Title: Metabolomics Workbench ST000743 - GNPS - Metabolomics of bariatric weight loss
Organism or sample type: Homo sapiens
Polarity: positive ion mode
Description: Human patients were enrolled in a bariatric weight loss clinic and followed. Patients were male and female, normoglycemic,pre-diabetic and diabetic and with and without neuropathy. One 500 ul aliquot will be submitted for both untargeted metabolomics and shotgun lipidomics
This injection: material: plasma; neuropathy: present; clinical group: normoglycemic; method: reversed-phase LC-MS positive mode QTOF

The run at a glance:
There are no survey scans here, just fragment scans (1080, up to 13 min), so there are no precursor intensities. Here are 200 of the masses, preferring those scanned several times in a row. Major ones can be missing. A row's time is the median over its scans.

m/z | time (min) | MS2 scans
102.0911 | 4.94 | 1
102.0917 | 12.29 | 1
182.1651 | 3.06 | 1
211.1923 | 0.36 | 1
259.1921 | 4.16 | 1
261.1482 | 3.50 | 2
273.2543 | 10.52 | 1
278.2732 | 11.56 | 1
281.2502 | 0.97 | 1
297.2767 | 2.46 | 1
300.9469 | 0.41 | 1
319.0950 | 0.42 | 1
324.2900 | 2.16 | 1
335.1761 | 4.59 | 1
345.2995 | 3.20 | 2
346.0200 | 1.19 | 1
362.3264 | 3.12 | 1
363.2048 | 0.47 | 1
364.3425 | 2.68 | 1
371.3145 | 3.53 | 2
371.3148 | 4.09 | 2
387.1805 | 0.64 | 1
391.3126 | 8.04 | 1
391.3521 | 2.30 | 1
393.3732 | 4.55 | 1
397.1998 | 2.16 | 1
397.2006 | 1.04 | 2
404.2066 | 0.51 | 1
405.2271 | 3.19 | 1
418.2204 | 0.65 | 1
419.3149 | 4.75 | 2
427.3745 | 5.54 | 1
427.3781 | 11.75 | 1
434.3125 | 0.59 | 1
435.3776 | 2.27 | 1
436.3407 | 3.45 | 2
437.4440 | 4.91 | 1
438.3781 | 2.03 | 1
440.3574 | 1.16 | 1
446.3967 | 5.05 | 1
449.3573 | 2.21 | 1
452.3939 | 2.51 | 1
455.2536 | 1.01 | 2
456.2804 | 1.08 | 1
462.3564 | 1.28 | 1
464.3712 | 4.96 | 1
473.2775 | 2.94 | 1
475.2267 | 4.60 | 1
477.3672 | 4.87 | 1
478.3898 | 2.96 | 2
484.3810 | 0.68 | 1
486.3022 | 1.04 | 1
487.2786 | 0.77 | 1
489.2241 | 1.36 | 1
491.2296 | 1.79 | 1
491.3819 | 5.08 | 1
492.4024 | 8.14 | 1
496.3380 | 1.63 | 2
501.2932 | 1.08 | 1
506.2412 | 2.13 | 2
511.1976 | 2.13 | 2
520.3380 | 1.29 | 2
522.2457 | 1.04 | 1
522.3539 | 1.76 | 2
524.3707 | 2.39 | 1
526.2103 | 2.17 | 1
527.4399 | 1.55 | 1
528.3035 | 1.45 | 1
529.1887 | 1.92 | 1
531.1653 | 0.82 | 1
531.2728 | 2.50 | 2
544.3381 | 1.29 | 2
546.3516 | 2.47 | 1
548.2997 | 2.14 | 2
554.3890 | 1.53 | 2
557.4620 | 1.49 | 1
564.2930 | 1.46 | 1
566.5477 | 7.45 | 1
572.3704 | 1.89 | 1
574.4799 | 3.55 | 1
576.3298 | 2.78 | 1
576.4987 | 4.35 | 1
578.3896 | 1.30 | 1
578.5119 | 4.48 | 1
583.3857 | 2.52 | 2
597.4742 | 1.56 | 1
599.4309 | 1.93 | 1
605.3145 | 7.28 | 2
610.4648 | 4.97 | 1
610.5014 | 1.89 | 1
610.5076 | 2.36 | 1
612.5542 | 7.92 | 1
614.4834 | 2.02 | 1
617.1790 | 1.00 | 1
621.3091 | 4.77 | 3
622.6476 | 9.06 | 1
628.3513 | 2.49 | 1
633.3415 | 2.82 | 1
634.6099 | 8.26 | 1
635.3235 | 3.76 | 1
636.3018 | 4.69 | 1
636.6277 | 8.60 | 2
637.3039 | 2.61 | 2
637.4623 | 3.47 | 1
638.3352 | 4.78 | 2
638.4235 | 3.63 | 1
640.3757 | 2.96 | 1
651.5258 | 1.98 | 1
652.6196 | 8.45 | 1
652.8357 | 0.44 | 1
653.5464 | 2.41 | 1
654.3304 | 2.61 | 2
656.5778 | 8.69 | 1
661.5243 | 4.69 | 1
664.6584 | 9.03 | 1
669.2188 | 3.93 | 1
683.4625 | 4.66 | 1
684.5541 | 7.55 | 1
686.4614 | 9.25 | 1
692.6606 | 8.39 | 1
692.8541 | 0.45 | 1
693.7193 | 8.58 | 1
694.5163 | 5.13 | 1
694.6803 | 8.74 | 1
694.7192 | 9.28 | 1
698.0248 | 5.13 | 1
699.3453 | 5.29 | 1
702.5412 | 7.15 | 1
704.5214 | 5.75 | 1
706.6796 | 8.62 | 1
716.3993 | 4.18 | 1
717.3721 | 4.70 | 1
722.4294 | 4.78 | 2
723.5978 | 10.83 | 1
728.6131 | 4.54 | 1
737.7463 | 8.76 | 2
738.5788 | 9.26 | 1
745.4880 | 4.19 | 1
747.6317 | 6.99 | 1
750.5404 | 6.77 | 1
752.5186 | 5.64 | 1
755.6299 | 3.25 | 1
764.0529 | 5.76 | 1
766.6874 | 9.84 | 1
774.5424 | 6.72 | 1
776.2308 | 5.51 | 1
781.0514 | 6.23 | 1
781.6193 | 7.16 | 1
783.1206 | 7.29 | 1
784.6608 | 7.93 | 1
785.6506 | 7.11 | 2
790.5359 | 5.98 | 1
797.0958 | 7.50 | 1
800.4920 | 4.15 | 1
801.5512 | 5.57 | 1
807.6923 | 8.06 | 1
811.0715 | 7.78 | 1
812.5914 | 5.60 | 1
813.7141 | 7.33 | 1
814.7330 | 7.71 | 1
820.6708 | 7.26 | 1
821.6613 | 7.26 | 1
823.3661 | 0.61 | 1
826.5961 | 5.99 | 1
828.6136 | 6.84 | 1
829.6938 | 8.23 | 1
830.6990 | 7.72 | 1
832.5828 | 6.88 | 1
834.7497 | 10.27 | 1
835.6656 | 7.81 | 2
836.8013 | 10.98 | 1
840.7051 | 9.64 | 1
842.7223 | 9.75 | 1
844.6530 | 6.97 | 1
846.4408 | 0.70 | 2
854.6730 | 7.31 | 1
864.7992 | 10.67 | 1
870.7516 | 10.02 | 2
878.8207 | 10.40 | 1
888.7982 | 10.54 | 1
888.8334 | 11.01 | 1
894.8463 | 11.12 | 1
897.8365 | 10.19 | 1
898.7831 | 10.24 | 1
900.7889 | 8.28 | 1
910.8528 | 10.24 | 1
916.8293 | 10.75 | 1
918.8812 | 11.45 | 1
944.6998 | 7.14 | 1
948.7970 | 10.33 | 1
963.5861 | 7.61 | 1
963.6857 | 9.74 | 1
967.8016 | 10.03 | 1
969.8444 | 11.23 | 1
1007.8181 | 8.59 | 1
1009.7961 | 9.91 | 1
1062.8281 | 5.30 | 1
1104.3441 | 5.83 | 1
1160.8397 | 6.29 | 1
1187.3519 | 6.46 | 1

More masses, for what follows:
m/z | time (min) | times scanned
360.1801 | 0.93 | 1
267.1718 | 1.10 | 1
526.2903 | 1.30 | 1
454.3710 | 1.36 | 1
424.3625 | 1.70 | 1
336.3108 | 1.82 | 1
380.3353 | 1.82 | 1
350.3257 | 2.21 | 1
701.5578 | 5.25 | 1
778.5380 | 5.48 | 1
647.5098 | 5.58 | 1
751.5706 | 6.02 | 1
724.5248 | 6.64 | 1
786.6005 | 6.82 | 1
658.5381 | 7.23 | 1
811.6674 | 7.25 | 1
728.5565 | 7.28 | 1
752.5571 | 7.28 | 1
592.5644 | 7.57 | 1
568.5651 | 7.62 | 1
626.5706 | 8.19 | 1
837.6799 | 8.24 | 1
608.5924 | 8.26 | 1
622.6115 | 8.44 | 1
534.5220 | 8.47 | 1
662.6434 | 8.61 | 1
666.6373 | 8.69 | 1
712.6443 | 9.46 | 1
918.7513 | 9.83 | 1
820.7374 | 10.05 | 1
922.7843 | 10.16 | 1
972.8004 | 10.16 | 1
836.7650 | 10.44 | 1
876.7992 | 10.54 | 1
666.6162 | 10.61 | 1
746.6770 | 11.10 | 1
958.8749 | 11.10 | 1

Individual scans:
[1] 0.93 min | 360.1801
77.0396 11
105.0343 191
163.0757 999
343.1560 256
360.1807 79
Neutral losses: NH3 to 343.1560. [M+NH4]+ of C20H22O5; a weak lead is Di(propylene glycol) dibenzoate, CC(COCC(C)OC(=O)c1ccccc1)OC(=O)c1ccccc1 or something close to it. Estimated probability 0.58.
Structure candidates for C20H22O5 [M+NH4]+, most likely first: Di(propylene glycol) dibenzoate, CC(COCC(C)OC(=O)c1ccccc1)OC(=O)c1ccccc1 0.40; 3-(3-benzoyloxypropoxy)propyl benzoate, O=C(OCCCOCCCOC(=O)c1ccccc1)c1ccccc1 0.08; 2-(2-benzoyloxypropoxy)propyl benzoate, CC(COC(=O)c1ccccc1)OCC(C)OC(=O)c1ccccc1 0.04; 2-(1-benzoyloxypropan-2-yloxy)propyl benzoate, CC(COC(=O)c1ccccc1)OC(C)COC(=O)c1ccccc1 0.03; something else 0.45

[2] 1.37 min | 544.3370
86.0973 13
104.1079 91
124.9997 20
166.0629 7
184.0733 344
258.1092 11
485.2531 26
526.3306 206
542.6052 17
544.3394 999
lysophosphatidylcholine; LPC 20:4; C28H50NO7P; [M+H]+.

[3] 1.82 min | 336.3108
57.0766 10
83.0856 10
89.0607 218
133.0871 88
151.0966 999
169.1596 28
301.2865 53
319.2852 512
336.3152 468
Neutral losses: NH3 to 319.2852. [M+NH4]+ of C18H38O4; probably Triethylene Glycol Monododecyl Ether, CCCCCCCCCCCCOCCOCCOCCO or a near isomer. Estimated probability 0.80.

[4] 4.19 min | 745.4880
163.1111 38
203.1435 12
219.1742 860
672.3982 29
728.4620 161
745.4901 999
Neutral losses: NH3 to 728.4620. Tentatively CC(C)(C)c1cc(Cn2c(=O)n(Cc3cc(C(C)(C)C)c(O)c(C(C)(C)C)c3)c(=O)n(Cc3cc(C(C)(C)C)c(O)c(C(C)(C)C)c3)c2=O)ccc1O (C44H61N3O6, [M+NH4]+). Estimated probability 0.67.
Structure candidates for C44H61N3O6 [M+NH4]+, most likely first: CC(C)(C)c1cc(Cn2c(=O)n(Cc3cc(C(C)(C)C)c(O)c(C(C)(C)C)c3)c(=O)n(Cc3cc(C(C)(C)C)c(O)c(C(C)(C)C)c3)c2=O)ccc1O 0.67; something else 0.33

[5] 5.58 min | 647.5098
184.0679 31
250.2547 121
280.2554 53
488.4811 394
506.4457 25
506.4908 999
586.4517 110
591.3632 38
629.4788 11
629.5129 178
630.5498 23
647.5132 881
Neutral losses: C2H8NO4P to 506.4908. A weak lead: PE-Cer 33:1;O2, C35H71N2O6P, [M+H]+. Estimated probability 0.60.

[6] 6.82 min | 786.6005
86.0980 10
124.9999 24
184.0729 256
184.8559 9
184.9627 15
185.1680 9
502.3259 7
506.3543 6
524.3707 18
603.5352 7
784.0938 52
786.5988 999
Fragments are those of a phosphatidylcholine. Mass fits PC 36:2, C44H84NO8P, as [M+H]+.

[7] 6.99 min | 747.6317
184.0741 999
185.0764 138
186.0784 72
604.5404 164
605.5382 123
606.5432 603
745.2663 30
sphingomyelin; SM 37:0;O2; C42H87N2O6P; [M+H]+.

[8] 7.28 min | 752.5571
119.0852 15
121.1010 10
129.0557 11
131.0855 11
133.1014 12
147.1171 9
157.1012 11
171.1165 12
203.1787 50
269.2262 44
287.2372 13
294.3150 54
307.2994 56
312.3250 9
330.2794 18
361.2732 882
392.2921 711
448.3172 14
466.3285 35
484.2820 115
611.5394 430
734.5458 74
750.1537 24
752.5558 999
[M+H]+ of PE O-38:5, C43H78NO7P. Estimated probability 0.99.

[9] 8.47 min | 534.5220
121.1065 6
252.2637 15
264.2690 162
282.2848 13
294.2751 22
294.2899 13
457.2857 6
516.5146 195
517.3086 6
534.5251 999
ceramide; Cer 18:1;O2/17:0; C35H69NO3; [M+H-H2O]+.

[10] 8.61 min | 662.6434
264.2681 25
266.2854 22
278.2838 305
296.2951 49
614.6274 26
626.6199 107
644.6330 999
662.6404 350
Neutral losses: H2O to 644.6330. A weak lead: Cer 43:2;O2, C43H83NO3, [M+H]+. Estimated probability 0.59.

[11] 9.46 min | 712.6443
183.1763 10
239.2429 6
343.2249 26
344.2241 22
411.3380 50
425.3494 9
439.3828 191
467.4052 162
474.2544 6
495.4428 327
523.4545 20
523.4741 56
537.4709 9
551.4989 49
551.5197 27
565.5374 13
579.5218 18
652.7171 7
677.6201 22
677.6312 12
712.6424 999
triacylglycerol; TG 40:0; C43H82O6; [M+NH4]+.

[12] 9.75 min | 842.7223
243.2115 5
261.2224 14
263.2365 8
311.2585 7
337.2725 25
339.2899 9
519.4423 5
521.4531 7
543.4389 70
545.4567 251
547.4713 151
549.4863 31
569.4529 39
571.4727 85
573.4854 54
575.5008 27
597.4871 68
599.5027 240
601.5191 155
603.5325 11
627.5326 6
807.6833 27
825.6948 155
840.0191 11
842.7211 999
Lipid: TG 50:5 (C53H92O6, [M+NH4]+).

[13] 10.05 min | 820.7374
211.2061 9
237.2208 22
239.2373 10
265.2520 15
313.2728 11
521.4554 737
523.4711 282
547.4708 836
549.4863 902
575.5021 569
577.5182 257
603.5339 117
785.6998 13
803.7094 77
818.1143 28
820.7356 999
Level 3: TG 48:2 | C51H94O6 | [M+NH4]+.

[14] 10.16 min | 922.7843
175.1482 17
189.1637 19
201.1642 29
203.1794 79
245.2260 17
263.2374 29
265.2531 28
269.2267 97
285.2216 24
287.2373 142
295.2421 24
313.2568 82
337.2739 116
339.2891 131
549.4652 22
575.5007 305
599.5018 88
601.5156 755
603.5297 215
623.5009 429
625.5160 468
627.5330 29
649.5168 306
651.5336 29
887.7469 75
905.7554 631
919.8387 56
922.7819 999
Level 3: TG 56:7 | C59H100O6 | [M+NH4]+.

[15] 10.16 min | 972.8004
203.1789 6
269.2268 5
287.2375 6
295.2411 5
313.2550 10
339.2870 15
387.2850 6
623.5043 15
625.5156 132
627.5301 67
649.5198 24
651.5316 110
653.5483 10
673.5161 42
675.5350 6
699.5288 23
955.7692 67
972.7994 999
Lipid: TG 60:10 (C63H102O6, [M+NH4]+).

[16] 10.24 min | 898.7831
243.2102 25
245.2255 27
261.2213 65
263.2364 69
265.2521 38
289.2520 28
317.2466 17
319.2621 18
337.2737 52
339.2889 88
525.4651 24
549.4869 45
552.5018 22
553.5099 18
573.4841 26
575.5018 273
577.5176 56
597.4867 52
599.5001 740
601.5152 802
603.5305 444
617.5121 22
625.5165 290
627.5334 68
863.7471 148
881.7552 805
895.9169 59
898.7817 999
Lipid: TG 54:5 (C57H100O6, [M+NH4]+).

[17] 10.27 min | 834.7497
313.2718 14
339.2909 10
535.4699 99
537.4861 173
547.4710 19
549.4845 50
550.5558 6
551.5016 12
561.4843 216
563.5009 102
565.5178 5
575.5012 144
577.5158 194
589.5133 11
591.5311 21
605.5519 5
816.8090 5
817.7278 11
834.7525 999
Lipid: TG 49:2 (C52H96O6, [M+NH4]+).

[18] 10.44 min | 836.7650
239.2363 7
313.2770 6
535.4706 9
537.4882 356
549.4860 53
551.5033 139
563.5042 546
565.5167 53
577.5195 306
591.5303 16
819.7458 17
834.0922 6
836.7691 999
Level 3: TG 49:1 | C52H98O6 | [M+NH4]+.

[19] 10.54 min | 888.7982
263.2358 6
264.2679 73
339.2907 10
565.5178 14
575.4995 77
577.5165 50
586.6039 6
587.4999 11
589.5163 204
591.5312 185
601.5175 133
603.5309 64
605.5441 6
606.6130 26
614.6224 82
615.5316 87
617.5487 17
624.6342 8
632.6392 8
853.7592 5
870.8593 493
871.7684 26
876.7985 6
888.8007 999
Lipid: TG 53:3 (C56H102O6, [M+NH4]+). Only the total of carbons and double bonds is known.

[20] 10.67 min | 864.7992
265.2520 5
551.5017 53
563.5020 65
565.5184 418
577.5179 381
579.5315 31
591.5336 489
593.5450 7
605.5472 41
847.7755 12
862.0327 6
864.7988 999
triacylglycerol; TG 51:1; C54H102O6; [M+NH4]+.

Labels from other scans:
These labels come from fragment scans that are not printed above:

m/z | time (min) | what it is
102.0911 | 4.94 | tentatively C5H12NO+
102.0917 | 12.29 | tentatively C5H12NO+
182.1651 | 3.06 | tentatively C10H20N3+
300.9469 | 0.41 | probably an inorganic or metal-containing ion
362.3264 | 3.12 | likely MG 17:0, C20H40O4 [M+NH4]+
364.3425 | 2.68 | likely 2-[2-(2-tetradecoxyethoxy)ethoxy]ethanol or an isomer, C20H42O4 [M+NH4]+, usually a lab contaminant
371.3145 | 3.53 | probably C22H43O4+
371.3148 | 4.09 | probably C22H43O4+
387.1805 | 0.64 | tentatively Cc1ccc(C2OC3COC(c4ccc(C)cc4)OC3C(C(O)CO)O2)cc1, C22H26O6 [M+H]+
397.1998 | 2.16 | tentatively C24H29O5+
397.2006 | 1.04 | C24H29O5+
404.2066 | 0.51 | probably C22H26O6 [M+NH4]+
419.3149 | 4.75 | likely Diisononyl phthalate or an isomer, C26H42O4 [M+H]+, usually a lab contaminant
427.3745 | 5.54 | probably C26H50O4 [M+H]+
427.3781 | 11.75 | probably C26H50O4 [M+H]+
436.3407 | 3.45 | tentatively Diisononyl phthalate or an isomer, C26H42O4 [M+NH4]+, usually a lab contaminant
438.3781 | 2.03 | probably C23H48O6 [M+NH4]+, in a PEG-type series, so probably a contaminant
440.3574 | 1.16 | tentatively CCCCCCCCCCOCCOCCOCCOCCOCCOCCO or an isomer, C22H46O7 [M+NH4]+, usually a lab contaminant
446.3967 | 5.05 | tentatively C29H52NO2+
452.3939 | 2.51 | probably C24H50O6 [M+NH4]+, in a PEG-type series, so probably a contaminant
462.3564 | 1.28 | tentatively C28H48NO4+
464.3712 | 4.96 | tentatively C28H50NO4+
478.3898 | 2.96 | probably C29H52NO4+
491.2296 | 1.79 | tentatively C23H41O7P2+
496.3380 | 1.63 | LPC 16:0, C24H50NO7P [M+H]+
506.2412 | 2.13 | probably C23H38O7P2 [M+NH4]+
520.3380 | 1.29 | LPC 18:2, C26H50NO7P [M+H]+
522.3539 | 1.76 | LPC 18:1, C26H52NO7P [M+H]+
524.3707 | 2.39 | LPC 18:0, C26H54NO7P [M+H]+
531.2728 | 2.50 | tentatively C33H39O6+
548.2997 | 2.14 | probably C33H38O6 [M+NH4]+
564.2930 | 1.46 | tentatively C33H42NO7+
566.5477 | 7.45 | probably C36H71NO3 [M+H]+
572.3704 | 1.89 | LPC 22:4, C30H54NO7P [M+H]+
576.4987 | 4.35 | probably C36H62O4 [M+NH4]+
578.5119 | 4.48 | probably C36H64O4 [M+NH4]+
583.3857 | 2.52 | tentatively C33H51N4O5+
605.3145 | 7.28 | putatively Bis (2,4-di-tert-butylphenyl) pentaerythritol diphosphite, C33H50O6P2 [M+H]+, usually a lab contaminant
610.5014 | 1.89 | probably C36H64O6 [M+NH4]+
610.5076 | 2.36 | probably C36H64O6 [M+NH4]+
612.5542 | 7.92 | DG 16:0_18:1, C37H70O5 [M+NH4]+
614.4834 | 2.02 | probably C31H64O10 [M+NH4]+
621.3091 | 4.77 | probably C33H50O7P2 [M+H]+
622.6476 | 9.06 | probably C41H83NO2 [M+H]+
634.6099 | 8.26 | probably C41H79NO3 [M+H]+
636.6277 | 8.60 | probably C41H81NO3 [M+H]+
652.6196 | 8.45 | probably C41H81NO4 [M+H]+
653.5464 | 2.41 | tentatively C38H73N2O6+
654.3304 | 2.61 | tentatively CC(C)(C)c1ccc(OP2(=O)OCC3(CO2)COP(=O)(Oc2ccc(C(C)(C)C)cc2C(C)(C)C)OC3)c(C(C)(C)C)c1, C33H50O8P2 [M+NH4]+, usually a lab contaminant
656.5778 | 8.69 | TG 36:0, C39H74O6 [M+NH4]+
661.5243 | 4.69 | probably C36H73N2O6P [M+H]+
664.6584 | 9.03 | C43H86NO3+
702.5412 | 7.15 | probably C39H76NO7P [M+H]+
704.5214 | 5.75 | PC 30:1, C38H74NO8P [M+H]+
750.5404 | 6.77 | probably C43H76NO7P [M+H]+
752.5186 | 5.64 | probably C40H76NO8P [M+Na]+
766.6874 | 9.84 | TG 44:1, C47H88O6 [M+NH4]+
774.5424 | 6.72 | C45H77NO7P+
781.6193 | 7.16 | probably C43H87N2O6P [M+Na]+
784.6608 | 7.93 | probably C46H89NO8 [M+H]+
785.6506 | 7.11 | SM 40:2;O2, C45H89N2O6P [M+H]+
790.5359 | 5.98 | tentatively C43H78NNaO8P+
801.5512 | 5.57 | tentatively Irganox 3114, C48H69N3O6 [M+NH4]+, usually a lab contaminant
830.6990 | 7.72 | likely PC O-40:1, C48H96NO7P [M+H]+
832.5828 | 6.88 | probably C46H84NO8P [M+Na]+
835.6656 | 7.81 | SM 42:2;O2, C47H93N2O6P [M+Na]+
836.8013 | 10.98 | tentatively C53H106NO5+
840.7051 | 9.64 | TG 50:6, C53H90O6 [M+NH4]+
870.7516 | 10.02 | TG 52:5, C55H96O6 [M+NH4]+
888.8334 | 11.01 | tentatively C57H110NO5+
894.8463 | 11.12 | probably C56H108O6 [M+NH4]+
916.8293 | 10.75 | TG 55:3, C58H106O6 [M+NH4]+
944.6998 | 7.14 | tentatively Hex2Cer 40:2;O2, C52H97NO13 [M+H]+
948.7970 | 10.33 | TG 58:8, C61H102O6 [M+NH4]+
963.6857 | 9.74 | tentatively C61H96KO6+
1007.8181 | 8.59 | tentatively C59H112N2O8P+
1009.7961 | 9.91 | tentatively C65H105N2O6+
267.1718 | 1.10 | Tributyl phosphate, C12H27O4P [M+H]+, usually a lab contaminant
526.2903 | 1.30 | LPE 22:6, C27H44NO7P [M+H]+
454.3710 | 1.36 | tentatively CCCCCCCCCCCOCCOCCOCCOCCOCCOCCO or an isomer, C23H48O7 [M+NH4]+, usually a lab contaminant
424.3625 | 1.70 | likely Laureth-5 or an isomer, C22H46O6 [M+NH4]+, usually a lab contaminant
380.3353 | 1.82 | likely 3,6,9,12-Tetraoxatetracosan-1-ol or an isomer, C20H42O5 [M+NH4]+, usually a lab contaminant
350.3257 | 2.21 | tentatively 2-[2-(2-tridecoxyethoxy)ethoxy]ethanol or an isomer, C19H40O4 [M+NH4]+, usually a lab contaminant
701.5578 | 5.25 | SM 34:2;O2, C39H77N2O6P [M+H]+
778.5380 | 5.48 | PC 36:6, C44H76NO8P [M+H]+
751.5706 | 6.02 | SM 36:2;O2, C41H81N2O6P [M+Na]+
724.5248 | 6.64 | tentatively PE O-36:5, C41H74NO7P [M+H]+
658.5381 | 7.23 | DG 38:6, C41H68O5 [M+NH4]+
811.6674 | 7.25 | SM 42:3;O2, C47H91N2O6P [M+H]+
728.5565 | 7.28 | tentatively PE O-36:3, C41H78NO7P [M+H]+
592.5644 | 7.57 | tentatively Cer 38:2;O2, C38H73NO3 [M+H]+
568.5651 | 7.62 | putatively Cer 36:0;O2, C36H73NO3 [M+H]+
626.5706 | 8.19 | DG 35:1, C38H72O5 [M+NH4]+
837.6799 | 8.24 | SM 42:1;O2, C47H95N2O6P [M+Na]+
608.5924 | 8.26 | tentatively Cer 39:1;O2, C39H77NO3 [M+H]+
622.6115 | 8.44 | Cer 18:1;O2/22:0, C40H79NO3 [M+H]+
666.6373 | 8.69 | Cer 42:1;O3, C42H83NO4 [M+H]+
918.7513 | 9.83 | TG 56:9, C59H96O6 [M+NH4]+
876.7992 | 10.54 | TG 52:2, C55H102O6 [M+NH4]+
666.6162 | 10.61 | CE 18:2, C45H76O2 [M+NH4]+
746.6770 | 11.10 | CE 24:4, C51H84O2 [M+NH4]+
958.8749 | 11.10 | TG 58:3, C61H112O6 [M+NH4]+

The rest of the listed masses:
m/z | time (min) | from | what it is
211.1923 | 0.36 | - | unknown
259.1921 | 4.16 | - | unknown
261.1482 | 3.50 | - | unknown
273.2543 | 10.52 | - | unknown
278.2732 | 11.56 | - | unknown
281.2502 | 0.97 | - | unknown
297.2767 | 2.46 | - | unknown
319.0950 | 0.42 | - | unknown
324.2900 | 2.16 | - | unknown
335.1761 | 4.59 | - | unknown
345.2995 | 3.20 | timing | probably [M+H]+ of the molecule that gives 362.3264 (likely MG 17:0)
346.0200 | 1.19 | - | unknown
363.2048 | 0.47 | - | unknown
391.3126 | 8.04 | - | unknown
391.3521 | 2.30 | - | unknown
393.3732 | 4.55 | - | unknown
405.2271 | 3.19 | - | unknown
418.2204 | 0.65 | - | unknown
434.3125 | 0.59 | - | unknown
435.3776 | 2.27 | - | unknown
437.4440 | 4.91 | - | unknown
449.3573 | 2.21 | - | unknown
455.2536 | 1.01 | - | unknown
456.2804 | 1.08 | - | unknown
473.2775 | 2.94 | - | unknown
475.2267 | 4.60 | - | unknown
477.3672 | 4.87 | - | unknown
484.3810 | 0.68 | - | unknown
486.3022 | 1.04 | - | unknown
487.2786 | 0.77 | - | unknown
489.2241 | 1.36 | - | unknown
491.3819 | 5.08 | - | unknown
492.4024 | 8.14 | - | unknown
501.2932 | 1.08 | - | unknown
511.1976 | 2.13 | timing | probably [M+Na]+ of the molecule that gives 506.2412 (C23H38O7P2)
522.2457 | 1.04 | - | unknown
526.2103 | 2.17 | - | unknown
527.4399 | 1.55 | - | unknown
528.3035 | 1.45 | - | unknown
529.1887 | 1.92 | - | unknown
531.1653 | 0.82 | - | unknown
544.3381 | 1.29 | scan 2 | LPC 20:4, C28H50NO7P [M+H]+
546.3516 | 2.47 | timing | probably [M+Na]+ of the molecule that gives 524.3707 (LPC 18:0)
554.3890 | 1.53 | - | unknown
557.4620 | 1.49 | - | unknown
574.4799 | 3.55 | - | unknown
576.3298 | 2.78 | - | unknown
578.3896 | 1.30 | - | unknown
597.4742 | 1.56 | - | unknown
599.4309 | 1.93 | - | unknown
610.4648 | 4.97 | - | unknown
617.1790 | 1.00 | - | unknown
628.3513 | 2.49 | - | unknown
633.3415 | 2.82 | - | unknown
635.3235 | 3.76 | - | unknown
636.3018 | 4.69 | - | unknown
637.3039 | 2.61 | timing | probably [M+H]+ of the molecule that gives 654.3304 (C33H50O8P2), usually a lab contaminant
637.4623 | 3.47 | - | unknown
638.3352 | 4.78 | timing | probably [M+NH4]+ of the molecule that gives 621.3091 (C33H50O7P2)
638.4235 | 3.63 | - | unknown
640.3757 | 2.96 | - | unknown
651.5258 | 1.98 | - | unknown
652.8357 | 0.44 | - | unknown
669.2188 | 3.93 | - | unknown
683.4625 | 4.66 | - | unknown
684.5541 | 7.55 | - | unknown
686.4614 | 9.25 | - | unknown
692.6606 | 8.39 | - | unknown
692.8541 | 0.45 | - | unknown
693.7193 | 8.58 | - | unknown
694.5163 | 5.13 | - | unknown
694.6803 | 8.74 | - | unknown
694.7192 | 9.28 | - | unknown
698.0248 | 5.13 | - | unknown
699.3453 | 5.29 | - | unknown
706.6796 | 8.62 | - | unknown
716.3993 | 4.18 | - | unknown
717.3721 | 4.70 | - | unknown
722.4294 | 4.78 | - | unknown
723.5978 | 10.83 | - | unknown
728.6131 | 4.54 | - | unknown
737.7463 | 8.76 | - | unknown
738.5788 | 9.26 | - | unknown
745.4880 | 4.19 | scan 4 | tentatively CC(C)(C)c1cc(Cn2c(=O)n(Cc3cc(C(C)(C)C)c(O)c(C(C)(C)C)c3)c(=O)n(Cc3cc(C(C)(C)C)c(O)c(C(C)(C)C)c3)c2=O)ccc1O, C44H61N3O6 [M+NH4]+, usually a lab contaminant
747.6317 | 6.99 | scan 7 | SM 37:0;O2, C42H87N2O6P [M+H]+
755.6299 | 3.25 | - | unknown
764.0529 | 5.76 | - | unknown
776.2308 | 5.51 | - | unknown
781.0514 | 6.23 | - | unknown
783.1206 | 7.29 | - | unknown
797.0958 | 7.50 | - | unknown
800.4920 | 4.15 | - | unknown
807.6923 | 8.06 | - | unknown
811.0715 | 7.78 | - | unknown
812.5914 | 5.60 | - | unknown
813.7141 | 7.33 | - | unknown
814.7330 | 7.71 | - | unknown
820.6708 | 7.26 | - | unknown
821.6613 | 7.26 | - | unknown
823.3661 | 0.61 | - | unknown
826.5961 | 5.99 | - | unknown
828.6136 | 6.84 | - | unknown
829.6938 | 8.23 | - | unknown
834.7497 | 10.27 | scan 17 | TG 49:2, C52H96O6 [M+NH4]+
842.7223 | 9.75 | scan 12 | TG 50:5, C53H92O6 [M+NH4]+
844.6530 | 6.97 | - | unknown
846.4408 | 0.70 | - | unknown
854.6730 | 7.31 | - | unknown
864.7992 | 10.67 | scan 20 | TG 51:1, C54H102O6 [M+NH4]+
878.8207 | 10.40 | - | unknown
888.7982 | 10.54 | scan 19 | TG 53:3, C56H102O6 [M+NH4]+
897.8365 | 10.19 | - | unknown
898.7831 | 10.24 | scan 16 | TG 54:5, C57H100O6 [M+NH4]+
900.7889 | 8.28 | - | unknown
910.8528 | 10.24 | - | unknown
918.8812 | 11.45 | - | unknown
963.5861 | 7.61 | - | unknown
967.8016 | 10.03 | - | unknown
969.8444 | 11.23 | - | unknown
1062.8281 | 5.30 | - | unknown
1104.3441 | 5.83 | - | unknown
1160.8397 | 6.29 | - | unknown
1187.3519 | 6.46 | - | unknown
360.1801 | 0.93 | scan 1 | tentatively Di(propylene glycol) dibenzoate or an isomer, C20H22O5 [M+NH4]+, usually a lab contaminant
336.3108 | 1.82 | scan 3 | likely Triethylene Glycol Monododecyl Ether or an isomer, C18H38O4 [M+NH4]+, usually a lab contaminant
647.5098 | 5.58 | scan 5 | tentatively PE-Cer 33:1;O2, C35H71N2O6P [M+H]+
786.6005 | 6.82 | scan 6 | PC 36:2, C44H84NO8P [M+H]+
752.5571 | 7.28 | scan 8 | PE O-38:5, C43H78NO7P [M+H]+
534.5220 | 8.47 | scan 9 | Cer 18:1;O2/17:0, C35H69NO3 [M+H-H2O]+
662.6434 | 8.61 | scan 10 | tentatively Cer 43:2;O2, C43H83NO3 [M+H]+
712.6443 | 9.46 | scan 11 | TG 40:0, C43H82O6 [M+NH4]+
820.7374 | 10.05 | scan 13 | TG 48:2, C51H94O6 [M+NH4]+
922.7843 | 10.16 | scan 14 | TG 56:7, C59H100O6 [M+NH4]+
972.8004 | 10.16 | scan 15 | TG 60:10, C63H102O6 [M+NH4]+
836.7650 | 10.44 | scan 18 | TG 49:1, C52H98O6 [M+NH4]+

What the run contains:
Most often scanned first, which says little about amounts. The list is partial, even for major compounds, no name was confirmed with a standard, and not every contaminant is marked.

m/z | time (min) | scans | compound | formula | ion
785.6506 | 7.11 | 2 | SM 40:2;O2 | C45H89N2O6P | [M+H]+
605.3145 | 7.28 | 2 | putatively Bis (2,4-di-tert-butylphenyl) pentaerythritol diphosphite, usually a lab contaminant | C33H50O6P2 | [M+H]+
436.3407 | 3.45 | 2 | tentatively Diisononyl phthalate or an isomer, usually a lab contaminant | C26H42O4 | [M+NH4]+
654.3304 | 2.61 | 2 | tentatively CC(C)(C)c1ccc(OP2(=O)OCC3(CO2)COP(=O)(Oc2ccc(C(C)(C)C)cc2C(C)(C)C)OC3)c(C(C)(C)C)c1, usually a lab contaminant | C33H50O8P2 | [M+NH4]+
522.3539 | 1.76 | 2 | LPC 18:1 | C26H52NO7P | [M+H]+
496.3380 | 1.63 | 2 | LPC 16:0 | C24H50NO7P | [M+H]+
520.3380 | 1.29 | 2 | LPC 18:2 | C26H50NO7P | [M+H]+
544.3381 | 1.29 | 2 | LPC 20:4 | C28H50NO7P | [M+H]+
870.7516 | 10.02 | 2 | TG 52:5 | C55H96O6 | [M+NH4]+
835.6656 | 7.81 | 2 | SM 42:2;O2 | C47H93N2O6P | [M+Na]+
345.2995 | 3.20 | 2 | likely MG 17:0 | C20H40O4 | probably [M+H]+
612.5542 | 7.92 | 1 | DG 16:0_18:1 | C37H70O5 | [M+NH4]+
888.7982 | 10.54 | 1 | TG 53:3 | C56H102O6 | [M+NH4]+
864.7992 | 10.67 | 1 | TG 51:1 | C54H102O6 | [M+NH4]+
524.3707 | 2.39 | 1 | LPC 18:0 | C26H54NO7P | [M+H]+
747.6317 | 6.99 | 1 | SM 37:0;O2 | C42H87N2O6P | [M+H]+
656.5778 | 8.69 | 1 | TG 36:0 | C39H74O6 | [M+NH4]+
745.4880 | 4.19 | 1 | tentatively CC(C)(C)c1cc(Cn2c(=O)n(Cc3cc(C(C)(C)C)c(O)c(C(C)(C)C)c3)c(=O)n(Cc3cc(C(C)(C)C)c(O)c(C(C)(C)C)c3)c2=O)ccc1O, usually a lab contaminant | C44H61N3O6 | [M+NH4]+
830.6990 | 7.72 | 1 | likely PC O-40:1 | C48H96NO7P | [M+H]+
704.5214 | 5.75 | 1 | PC 30:1 | C38H74NO8P | [M+H]+
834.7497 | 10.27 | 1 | TG 49:2 | C52H96O6 | [M+NH4]+
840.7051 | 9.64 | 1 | TG 50:6 | C53H90O6 | [M+NH4]+
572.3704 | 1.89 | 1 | LPC 22:4 | C30H54NO7P | [M+H]+
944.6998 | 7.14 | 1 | tentatively Hex2Cer 40:2;O2 | C52H97NO13 | [M+H]+
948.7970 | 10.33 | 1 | TG 58:8 | C61H102O6 | [M+NH4]+
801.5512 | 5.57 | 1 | tentatively Irganox 3114, usually a lab contaminant | C48H69N3O6 | [M+NH4]+
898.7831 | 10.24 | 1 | TG 54:5 | C57H100O6 | [M+NH4]+
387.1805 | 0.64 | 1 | tentatively Cc1ccc(C2OC3COC(c4ccc(C)cc4)OC3C(C(O)CO)O2)cc1 | C22H26O6 | [M+H]+
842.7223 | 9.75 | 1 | TG 50:5 | C53H92O6 | [M+NH4]+
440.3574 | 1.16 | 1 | tentatively CCCCCCCCCCOCCOCCOCCOCCOCCOCCO or an isomer, usually a lab contaminant | C22H46O7 | [M+NH4]+
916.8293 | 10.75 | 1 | TG 55:3 | C58H106O6 | [M+NH4]+
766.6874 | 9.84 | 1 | TG 44:1 | C47H88O6 | [M+NH4]+
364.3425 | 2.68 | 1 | likely 2-[2-(2-tetradecoxyethoxy)ethoxy]ethanol or an isomer, usually a lab contaminant | C20H42O4 | [M+NH4]+
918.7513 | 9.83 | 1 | TG 56:9 | C59H96O6 | [M+NH4]+
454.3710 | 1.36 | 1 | tentatively CCCCCCCCCCCOCCOCCOCCOCCOCCOCCO or an isomer, usually a lab contaminant | C23H48O7 | [M+NH4]+
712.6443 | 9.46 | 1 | TG 40:0 | C43H82O6 | [M+NH4]+
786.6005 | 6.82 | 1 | PC 36:2 | C44H84NO8P | [M+H]+
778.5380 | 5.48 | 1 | PC 36:6 | C44H76NO8P | [M+H]+
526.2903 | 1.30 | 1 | LPE 22:6 | C27H44NO7P | [M+H]+
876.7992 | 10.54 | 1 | TG 52:2 | C55H102O6 | [M+NH4]+
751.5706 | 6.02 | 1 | SM 36:2;O2 | C41H81N2O6P | [M+Na]+
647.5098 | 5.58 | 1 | tentatively PE-Cer 33:1;O2 | C35H71N2O6P | [M+H]+
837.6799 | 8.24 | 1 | SM 42:1;O2 | C47H95N2O6P | [M+Na]+
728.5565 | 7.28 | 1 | tentatively PE O-36:3 | C41H78NO7P | [M+H]+
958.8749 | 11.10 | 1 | TG 58:3 | C61H112O6 | [M+NH4]+
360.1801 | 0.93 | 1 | tentatively Di(propylene glycol) dibenzoate or an isomer, usually a lab contaminant | C20H22O5 | [M+NH4]+
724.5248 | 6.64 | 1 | tentatively PE O-36:5 | C41H74NO7P | [M+H]+
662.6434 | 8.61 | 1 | tentatively Cer 43:2;O2 | C43H83NO3 | [M+H]+
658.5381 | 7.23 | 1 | DG 38:6 | C41H68O5 | [M+NH4]+
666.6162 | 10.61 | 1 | CE 18:2 | C45H76O2 | [M+NH4]+
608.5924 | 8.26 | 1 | tentatively Cer 39:1;O2 | C39H77NO3 | [M+H]+
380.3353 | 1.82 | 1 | likely 3,6,9,12-Tetraoxatetracosan-1-ol or an isomer, usually a lab contaminant | C20H42O5 | [M+NH4]+
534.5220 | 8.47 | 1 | Cer 18:1;O2/17:0 | C35H69NO3 | [M+H-H2O]+
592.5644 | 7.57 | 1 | tentatively Cer 38:2;O2 | C38H73NO3 | [M+H]+
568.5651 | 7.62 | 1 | putatively Cer 36:0;O2 | C36H73NO3 | [M+H]+
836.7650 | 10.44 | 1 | TG 49:1 | C52H98O6 | [M+NH4]+
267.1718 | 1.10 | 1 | Tributyl phosphate, usually a lab contaminant | C12H27O4P | [M+H]+
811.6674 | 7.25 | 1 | SM 42:3;O2 | C47H91N2O6P | [M+H]+
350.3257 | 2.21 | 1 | tentatively 2-[2-(2-tridecoxyethoxy)ethoxy]ethanol or an isomer, usually a lab contaminant | C19H40O4 | [M+NH4]+
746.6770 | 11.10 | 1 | CE 24:4 | C51H84O2 | [M+NH4]+
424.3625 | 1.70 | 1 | likely Laureth-5 or an isomer, usually a lab contaminant | C22H46O6 | [M+NH4]+
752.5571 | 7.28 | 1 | PE O-38:5 | C43H78NO7P | [M+H]+
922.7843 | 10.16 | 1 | TG 56:7 | C59H100O6 | [M+NH4]+
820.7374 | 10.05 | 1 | TG 48:2 | C51H94O6 | [M+NH4]+
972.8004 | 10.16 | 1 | TG 60:10 | C63H102O6 | [M+NH4]+
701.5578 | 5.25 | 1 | SM 34:2;O2 | C39H77N2O6P | [M+H]+
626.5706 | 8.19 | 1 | DG 35:1 | C38H72O5 | [M+NH4]+
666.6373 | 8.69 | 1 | Cer 42:1;O3 | C42H83NO4 | [M+H]+
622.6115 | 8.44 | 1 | Cer 18:1;O2/22:0 | C40H79NO3 | [M+H]+
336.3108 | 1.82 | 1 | likely Triethylene Glycol Monododecyl Ether or an isomer, usually a lab contaminant | C18H38O4 | [M+NH4]+